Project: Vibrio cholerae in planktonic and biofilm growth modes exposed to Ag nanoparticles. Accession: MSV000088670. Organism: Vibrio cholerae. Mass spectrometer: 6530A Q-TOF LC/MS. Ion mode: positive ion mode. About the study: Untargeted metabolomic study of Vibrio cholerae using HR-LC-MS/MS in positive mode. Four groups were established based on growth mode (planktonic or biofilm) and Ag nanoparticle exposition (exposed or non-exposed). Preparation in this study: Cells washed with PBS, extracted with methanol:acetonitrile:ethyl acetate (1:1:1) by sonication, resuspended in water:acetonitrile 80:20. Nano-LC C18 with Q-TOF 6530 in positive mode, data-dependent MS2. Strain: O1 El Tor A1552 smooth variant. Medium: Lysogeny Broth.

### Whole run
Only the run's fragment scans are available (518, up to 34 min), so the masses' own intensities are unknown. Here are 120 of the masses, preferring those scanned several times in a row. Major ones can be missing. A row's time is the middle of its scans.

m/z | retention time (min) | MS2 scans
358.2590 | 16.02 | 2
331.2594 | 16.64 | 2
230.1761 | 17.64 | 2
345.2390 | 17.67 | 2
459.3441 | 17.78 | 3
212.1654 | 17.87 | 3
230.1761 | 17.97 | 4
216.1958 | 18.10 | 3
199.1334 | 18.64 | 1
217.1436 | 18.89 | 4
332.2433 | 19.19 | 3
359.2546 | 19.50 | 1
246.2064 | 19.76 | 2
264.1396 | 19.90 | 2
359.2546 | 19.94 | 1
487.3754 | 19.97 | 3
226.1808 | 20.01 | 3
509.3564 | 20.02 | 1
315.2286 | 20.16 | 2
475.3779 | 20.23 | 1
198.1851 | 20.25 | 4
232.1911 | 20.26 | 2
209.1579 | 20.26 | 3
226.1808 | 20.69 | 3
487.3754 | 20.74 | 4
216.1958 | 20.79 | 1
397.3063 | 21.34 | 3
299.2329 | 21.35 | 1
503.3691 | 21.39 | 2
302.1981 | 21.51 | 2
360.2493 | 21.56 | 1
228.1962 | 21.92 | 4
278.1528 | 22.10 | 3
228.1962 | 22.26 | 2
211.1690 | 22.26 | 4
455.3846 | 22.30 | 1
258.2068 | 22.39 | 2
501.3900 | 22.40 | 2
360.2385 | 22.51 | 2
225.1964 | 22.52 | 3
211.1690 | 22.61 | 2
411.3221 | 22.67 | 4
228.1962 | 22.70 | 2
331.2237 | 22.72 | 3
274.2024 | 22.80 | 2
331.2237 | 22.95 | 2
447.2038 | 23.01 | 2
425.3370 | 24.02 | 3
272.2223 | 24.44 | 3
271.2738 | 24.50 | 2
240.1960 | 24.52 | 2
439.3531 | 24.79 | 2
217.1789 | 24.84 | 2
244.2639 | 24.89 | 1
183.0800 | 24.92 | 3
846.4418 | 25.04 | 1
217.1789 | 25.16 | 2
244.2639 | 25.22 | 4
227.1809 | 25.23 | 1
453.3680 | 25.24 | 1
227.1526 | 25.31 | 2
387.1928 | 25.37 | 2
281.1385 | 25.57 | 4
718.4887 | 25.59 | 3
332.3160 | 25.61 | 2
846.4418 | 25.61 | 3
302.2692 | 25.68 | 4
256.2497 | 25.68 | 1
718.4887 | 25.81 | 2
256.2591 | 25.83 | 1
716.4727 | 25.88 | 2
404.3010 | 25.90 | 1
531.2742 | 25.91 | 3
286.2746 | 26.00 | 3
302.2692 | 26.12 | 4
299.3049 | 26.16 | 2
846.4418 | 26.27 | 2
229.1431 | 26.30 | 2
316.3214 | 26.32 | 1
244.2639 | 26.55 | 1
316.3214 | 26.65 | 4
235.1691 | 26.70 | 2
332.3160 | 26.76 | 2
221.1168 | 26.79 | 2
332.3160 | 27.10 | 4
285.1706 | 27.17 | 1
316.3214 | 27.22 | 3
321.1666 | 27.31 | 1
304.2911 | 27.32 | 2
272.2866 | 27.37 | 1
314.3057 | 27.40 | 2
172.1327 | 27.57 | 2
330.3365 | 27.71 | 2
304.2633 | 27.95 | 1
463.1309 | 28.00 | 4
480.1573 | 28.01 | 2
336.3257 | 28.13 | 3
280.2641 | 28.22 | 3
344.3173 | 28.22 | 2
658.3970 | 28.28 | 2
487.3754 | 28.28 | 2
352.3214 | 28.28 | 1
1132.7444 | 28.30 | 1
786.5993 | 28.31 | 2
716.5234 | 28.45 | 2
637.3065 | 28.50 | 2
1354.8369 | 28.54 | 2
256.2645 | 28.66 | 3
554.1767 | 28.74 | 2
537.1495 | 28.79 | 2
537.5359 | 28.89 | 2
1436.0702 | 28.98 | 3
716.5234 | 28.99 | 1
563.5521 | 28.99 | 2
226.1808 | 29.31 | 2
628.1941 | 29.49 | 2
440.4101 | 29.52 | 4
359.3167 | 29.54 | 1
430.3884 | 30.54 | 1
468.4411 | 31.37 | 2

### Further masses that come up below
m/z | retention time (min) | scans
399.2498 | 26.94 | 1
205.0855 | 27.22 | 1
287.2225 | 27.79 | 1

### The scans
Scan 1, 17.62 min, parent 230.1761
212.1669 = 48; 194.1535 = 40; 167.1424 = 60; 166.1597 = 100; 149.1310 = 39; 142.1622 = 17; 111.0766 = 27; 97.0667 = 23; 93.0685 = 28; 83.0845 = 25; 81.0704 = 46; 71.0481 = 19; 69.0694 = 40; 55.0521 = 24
C12H24NO3+; most likely C12H23NO3 as [M+H]+. No structure assigned. Confidence 0.93. Likely class: Fatty Acyls. A better scan would help confirm this.
Candidates for C12H23NO3 [M+H]+, with the chance of each:
- 12-amino-12-oxododecanoic acid, NC(=O)CCCCCCCCCCC(=O)O (in silico) (0.17)
- other (0.83)
Fragment ions:
- 194.1535: C12H20NO+ loss of 2 H2O
- 167.1424: C11H19O+ loss of CH5NO2
- 149.1310: C11H17+
- 93.0685: C7H9+
- 83.0845: C6H11+
- 81.0704: C6H9+
- 71.0481: C4H7O+
- 69.0694: C5H9+

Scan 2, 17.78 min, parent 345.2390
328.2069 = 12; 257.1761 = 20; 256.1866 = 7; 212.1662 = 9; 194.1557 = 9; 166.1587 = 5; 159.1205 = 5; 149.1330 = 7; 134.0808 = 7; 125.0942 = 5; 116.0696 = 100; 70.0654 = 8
C17H33N2O5+; most likely C17H32N2O5 as [M+H]+. No structure assigned. A better scan would help confirm this. Confidence 0.78.
Fragment ions:
- 257.1761: C17H23NO+•
- 166.1587: C11H20N+
- 134.0808: C5H12NO3+
- 116.0696: C5H10NO2+
- 70.0654: C4H8N+

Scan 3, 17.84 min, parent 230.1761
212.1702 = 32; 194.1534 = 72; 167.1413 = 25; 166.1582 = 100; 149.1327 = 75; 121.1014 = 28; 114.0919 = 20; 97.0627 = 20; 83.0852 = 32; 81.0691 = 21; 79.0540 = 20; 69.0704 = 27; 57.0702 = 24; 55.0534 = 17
C12H24NO3+; most likely C12H23NO3 as [M+H]+. No structure assigned. Confidence 0.97.
Candidates for C12H23NO3 [M+H]+, with the chance of each:
- 12-amino-12-oxododecanoic acid, NC(=O)CCCCCCCCCCC(=O)O (in silico) (0.20)
- other (0.80)
Fragment ions:
- 194.1534: C12H20NO+ loss of 2 H2O
- 166.1582: C11H20N+ loss of CH2O2 + H2O
- 149.1327: C11H17+
- 121.1014: C9H13+
- 83.0852: C6H11+
- 81.0691: C6H9+
- 79.0540: C6H7+
- 69.0704: C5H9+
- 57.0702: C4H9+
- 55.0534: C4H7+

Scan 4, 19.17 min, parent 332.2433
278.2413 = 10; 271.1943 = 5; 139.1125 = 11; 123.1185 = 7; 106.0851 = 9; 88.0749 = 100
C17H34NO5+; most likely C17H33NO5 as [M+H]+. No structure assigned. Confidence 0.94.
Candidates for C17H33NO5 [M+H]+, with the chance of each:
- O=C(O)CCCCCCCCCCCC(=O)OCCNCCO (in silico) (0.21)
- other (0.79)
Fragment ions:
- 106.0851: C4H12NO2+
- 88.0749: C4H10NO+

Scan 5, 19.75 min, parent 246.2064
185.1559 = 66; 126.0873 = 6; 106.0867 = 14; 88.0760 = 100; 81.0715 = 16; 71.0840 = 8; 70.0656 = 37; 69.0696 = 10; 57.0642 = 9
C13H28NO3+; most likely C13H27NO3 as [M+H]+. No structure assigned. A better scan would help confirm this. Confidence 0.87.
Candidates for C13H27NO3 [M+H]+, with the chance of each:
- N,N-bis(2-hydroxyethyl)nonanamide, CCCCCCCCC(=O)N(CCO)CCO (0.49)
- other (0.51)
Fragment ions:
- 106.0867: C4H12NO2+
- 88.0760: C4H10NO+
- 70.0656: C4H8N+
- 69.0696: C5H9+

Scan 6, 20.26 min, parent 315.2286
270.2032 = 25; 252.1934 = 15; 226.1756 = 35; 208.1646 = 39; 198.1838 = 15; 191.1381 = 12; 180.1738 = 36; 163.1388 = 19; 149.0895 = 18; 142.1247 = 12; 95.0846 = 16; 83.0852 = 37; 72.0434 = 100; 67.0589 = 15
C16H31N2O4+; most likely C16H30N2O4 as [M+H]+. No structure assigned. A better scan would help confirm this. Confidence 0.76.
Fragment ions:
- 198.1838: C12H24NO+
- 191.1381: C8H19N2O3+
- 180.1738: C12H22N+
- 95.0846: C7H11+
- 83.0852: C6H11+
- 72.0434: C3H6NO+

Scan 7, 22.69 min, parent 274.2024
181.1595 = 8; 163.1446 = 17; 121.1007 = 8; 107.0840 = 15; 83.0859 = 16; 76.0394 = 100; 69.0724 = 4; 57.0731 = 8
C14H28NO4+; most likely C14H27NO4 as [M+H]+. No structure assigned. Confidence 0.87. Likely class: Carboxylic acids and derivatives. A better scan would help confirm this.
Fragment ions:
- 121.1007: C9H13+
- 83.0859: C6H11+
- 76.0394: C2H6NO2+

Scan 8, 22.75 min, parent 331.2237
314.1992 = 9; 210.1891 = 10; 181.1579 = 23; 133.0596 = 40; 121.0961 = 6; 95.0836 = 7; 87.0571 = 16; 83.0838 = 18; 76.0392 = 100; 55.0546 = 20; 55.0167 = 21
C16H31N2O5+; most likely C16H30N2O5 as [M+H]+. No structure assigned. Confidence 0.95.
Candidates for C16H30N2O5 [M+H]+, with the chance of each:
- CCCCCCCCCC(O)CC(=O)NCC(=O)NCC(=O)O (in silico) (0.20)
- other (0.80)
Fragment ions:
- 181.1579: C12H21O+
- 133.0596: C4H9N2O3+
- 121.0961: C4H13N2O2+
- 76.0392: C2H6NO2+
- 55.0546: C4H7+
- 55.0167: C3H3O+

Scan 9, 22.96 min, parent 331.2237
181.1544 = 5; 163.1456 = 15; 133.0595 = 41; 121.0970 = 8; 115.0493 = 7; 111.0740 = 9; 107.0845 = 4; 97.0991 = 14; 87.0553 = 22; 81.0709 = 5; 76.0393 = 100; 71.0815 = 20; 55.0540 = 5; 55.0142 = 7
C16H31N2O5+; most likely C16H30N2O5 as [M+H]+. No structure assigned. Confidence 0.95. Likely class: Carboxylic acids and derivatives.
Candidates for C16H30N2O5 [M+H]+, with the chance of each:
- CCCCCCCCCC(O)CC(=O)NCC(=O)NCC(=O)O (in silico) (0.20)
- other (0.80)
Fragment ions:
- 133.0595: C4H9N2O3+
- 121.0970: C4H13N2O2+
- 115.0493: C4H7N2O2+
- 107.0845: C8H11+
- 87.0553: C3H7N2O+
- 76.0393: C2H6NO2+
- 55.0540: C4H7+

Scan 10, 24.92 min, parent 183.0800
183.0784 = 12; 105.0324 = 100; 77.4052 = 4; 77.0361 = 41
[M+H]+ of C13H10O, probably Benzophenone, O=C(c1ccccc1)c1ccccc1. Confidence 0.86. Likely class: Benzene and substituted derivatives.
Candidates for C13H10O [M+H]+, with the chance of each:
- Benzophenone, O=C(c1ccccc1)c1ccccc1 (0.86)
- other (0.14)
Fragment ions:
- 183.0784: precursor
- 105.0324: C7H5O+ benzoyl

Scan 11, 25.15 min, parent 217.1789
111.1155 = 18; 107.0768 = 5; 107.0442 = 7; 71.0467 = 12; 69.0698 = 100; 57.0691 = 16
C12H25O3+; most likely C12H24O3 as [M+H]+. No structure assigned. A better scan would help confirm this. Confidence 0.81.
Fragment ions:
- 111.1155: C8H15+
- 69.0698: C5H9+
- 57.0691: C4H9+

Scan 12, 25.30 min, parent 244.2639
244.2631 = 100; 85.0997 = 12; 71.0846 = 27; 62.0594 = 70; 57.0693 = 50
C15H34NO+; most likely C15H33NO as [M+H]+. No structure assigned. Confidence 0.99.
Candidates for C15H33NO [M+H]+, with the chance of each:
- 2-(tridecan-2-ylamino)ethanol, CCCCCCCCCCCC(C)NCCO (0.16)
- other (0.84)
Fragment ions:
- 244.2631: precursor
- 71.0846: C5H11+
- 62.0594: C2H8NO+
- 57.0693: C4H9+

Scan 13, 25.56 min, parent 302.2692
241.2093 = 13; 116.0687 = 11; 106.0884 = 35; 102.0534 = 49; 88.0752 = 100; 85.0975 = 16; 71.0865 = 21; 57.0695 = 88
C17H36NO3+; most likely C17H35NO3 as [M+H]+. No structure assigned. A better scan would help confirm this. Confidence 0.82.
Candidates for C17H35NO3 [M+H]+, with the chance of each:
- CCCCCCCCCCCCCNC(C(=O)O)C(C)O (0.13)
- N,N-bis(2-hydroxyethyl)tridecanamide, CCCCCCCCCCCCC(=O)N(CCO)CCO (0.05)
- other (0.82)
Fragment ions:
- 88.0752: C4H10NO+
- 57.0695: C4H9+

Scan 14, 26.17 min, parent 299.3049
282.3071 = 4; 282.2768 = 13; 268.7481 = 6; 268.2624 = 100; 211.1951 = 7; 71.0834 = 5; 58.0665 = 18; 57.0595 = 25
Tentatively N-[3-(methylamino)propyl]tetradecanamide, CCCCCCCCCCCCCC(=O)NCCCNC or a related isomer (C18H38N2O, [M+H]+). A better scan would help confirm this. Confidence 0.54.
Fragment ions:
- 282.2768: C18H36NO+ loss of NH3
- 268.2624: C17H34NO+ loss of CH5N

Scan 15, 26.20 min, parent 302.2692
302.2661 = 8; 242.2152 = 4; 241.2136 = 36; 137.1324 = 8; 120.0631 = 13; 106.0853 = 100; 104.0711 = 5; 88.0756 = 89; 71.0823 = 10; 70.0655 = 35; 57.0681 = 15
C17H36NO3+; most likely C17H35NO3 as [M+H]+. No structure assigned. Confidence 0.95. Likely class: Fatty Acyls.
Candidates for C17H35NO3 [M+H]+, with the chance of each:
- N,N-bis(2-hydroxyethyl)tridecanamide, CCCCCCCCCCCCC(=O)N(CCO)CCO (0.16)
- other (0.84)
Fragment ions:
- 302.2661: precursor
- 137.1324: C10H17+
- 106.0853: C4H12NO2+
- 104.0711: C4H10NO2+
- 88.0756: C4H10NO+
- 70.0655: C4H8N+

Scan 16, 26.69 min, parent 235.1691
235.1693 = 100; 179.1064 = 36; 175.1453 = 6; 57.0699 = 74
[M+H]+ of C15H22O2, probably 3,5-Ditert-butyl-4-hydroxybenzaldehyde, CC(C)(C)c1cc(C=O)cc(C(C)(C)C)c1O. Confidence 0.88.
Candidates for C15H22O2 [M+H]+, with the chance of each:
- 3,5-Ditert-butyl-4-hydroxybenzaldehyde, CC(C)(C)c1cc(C=O)cc(C(C)(C)C)c1O (0.88)
- 3,5-Di-tert-butylsalicylaldehyde, CC(C)(C)c1cc(C=O)c(O)c(C(C)(C)C)c1 (0.06)
- other (0.06)
Fragment ions:
- 235.1693: precursor
- 179.1064: C11H15O2+ (*c1cc(C=O)cc(C(C)(C)C)c1O)
- 57.0699: C4H9+ (*C(C)(C)C)

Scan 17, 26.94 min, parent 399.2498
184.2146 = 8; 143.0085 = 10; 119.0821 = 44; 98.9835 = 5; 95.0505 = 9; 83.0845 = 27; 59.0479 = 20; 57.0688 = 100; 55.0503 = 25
Tentatively Tri(butoxyethyl)phosphate, CCCCOCCOP(=O)(OCCOCCCC)OCCOCCCC (C18H39O7P, [M+H]+). A better scan would help confirm this. Confidence 0.63.
Candidates for C18H39O7P [M+H]+, with the chance of each:
- Tri(butoxyethyl)phosphate, CCCCOCCOP(=O)(OCCOCCCC)OCCOCCCC (0.63)
- tris[2-(2-methylpropoxy)ethyl] phosphate, CC(C)COCCOP(=O)(OCCOCC(C)C)OCCOCC(C)C (0.06)
- other (0.31)
Fragment ions:
- 98.9835: H4O4P+
- 83.0845: C6H11+
- 59.0479: C3H7O+
- 57.0688: C4H9+

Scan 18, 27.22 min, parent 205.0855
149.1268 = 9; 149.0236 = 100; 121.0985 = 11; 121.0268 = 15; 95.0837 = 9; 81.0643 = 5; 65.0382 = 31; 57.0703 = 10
Tentatively Monobutyl phthalate, CCCCOC(=O)c1ccccc1C(=O)O or a related isomer (C12H14O4, [M+H-H2O]+). A better scan would help confirm this. Confidence 0.54.
Candidates for C12H14O4 [M+H-H2O]+, with the chance of each:
- Monobutyl phthalate, CCCCOC(=O)c1ccccc1C(=O)O (0.40)
- other (0.60)
Fragment ions:
- 149.0236: C8H5O3+ loss of C4H8
- 65.0382: C5H5+
- 57.0703: C4H9+

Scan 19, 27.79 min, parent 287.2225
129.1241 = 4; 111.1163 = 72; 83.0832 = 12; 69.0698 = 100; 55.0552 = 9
Neutral formula C16H30O4 ([M+H]+); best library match 2,2,4-Trimethyl-1,3-pentadienol diisobutyrate, SMILES CC(C)C(=O)OCC(C)(C)C(OC(=O)C(C)C)C(C)C.
Fragment ions:
- 111.1163: C8H15+
- 69.0698: C5H9+

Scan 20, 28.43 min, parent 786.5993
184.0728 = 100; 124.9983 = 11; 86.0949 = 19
Level 3: PC 36:2 | C44H84NO8P | [M+H]+. Sum composition; the individual chains are not resolved.
Fragment ions:
- 184.0728: C5H15NO4P+

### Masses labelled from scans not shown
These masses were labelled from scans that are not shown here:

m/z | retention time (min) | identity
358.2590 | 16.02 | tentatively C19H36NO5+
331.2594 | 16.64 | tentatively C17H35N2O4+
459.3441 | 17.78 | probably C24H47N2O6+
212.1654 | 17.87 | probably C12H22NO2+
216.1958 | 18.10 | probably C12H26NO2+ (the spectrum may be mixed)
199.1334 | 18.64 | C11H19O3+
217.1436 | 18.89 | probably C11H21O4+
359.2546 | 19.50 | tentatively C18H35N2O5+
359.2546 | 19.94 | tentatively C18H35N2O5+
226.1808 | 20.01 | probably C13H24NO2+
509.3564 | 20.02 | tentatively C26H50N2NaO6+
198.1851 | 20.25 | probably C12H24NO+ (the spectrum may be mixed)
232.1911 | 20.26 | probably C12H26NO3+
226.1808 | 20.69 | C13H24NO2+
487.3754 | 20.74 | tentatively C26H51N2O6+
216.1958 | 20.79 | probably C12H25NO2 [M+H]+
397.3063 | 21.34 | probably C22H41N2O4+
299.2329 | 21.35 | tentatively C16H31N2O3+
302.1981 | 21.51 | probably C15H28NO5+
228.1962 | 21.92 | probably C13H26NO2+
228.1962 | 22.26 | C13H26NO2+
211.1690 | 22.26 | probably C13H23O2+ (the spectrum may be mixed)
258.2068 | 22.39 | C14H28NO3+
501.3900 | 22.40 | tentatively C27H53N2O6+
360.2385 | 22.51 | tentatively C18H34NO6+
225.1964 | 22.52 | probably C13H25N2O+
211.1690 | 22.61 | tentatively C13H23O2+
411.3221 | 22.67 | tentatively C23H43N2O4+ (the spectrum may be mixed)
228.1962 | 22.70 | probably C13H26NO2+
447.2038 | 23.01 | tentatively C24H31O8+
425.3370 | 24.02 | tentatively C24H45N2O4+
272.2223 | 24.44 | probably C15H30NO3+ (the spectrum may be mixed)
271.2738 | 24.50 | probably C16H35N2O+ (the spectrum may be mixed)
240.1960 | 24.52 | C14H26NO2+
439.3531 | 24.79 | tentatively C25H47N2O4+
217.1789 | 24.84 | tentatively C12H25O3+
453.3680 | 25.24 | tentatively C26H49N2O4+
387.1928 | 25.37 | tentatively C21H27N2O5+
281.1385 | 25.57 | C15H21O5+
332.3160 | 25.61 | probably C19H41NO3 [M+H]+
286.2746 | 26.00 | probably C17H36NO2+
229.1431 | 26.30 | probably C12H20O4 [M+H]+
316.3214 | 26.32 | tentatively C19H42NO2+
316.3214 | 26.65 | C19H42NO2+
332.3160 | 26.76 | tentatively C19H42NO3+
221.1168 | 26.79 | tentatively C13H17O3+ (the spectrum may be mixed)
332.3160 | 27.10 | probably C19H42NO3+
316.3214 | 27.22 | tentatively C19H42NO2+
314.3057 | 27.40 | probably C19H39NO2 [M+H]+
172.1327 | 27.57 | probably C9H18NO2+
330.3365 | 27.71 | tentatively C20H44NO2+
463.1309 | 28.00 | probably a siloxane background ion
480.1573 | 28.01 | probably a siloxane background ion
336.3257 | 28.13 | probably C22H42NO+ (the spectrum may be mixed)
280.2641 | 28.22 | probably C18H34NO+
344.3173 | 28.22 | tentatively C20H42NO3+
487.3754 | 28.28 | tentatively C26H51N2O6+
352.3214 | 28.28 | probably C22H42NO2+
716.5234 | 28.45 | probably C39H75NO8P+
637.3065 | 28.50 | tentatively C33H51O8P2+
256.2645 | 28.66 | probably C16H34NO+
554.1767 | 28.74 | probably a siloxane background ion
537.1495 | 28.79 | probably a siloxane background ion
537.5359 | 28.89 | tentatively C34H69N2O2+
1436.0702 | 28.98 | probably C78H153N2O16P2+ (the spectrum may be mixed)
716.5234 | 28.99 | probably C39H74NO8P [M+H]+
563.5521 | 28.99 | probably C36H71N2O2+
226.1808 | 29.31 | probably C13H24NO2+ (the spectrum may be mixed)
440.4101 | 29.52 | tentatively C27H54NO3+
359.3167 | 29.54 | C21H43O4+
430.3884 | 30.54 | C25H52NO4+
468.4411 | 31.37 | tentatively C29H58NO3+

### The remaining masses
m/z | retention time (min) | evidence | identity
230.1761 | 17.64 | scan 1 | probably C12H23NO3 [M+H]+
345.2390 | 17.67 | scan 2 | probably C17H32N2O5 [M+H]+
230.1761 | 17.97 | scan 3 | probably C12H23NO3 [M+H]+
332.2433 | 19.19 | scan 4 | probably C17H33NO5 [M+H]+
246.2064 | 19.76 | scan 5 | probably C13H27NO3 [M+H]+
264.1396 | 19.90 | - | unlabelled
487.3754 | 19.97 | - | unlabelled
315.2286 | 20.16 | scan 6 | probably C16H30N2O4 [M+H]+
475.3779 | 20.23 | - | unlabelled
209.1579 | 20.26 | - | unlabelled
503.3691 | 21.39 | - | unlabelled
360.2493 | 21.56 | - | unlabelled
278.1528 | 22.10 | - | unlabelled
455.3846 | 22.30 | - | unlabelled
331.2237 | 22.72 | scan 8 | probably C16H30N2O5 [M+H]+
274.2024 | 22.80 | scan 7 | probably C14H27NO4 [M+H]+
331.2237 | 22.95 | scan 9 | probably C16H30N2O5 [M+H]+
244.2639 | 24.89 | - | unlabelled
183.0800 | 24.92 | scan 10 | likely Benzophenone, C13H10O [M+H]+, usually a lab contaminant
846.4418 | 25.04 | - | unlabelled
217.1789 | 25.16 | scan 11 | probably C12H24O3 [M+H]+
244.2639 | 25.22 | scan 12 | probably C15H33NO [M+H]+
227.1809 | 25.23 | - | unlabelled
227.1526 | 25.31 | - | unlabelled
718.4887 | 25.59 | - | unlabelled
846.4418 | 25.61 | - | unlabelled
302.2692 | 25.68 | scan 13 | probably C17H35NO3 [M+H]+
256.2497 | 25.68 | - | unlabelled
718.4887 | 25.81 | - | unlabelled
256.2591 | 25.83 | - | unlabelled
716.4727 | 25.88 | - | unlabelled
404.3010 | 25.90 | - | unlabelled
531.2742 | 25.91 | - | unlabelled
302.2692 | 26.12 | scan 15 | probably C17H35NO3 [M+H]+
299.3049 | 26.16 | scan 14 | tentatively N-[3-(methylamino)propyl]tetradecanamide or an isomer, C18H38N2O [M+H]+, usually a lab contaminant
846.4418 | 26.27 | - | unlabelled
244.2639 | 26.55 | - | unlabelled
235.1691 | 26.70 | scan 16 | likely 3,5-Ditert-butyl-4-hydroxybenzaldehyde, C15H22O2 [M+H]+, usually a lab contaminant
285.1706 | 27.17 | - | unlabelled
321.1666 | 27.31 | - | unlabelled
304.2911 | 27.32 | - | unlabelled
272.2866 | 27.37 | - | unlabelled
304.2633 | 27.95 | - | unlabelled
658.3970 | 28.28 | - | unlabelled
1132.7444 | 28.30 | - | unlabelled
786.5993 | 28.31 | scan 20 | PC 36:2, C44H84NO8P [M+H]+
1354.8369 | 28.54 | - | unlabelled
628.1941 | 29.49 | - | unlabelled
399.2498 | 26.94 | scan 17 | tentatively Tri(butoxyethyl)phosphate, C18H39O7P [M+H]+, usually a lab contaminant
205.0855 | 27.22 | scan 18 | tentatively Monobutyl phthalate or an isomer, C12H14O4 [M+H-H2O]+, usually a lab contaminant
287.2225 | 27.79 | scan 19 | putatively 2,2,4-Trimethyl-1,3-pentadienol diisobutyrate, C16H30O4 [M+H]+, usually a lab contaminant

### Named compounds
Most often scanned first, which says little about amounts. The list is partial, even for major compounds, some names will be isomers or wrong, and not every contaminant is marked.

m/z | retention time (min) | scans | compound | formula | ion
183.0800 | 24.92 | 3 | likely Benzophenone, usually a lab contaminant | C13H10O | [M+H]+
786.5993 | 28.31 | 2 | PC 36:2 | C44H84NO8P | [M+H]+
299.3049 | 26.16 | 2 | tentatively N-[3-(methylamino)propyl]tetradecanamide or an isomer, usually a lab contaminant | C18H38N2O | [M+H]+
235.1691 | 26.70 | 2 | likely 3,5-Ditert-butyl-4-hydroxybenzaldehyde, usually a lab contaminant | C15H22O2 | [M+H]+
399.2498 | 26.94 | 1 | tentatively Tri(butoxyethyl)phosphate, usually a lab contaminant | C18H39O7P | [M+H]+
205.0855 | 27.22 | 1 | tentatively Monobutyl phthalate or an isomer, usually a lab contaminant | C12H14O4 | [M+H-H2O]+
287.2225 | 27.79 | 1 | putatively 2,2,4-Trimethyl-1,3-pentadienol diisobutyrate, usually a lab contaminant | C16H30O4 | [M+H]+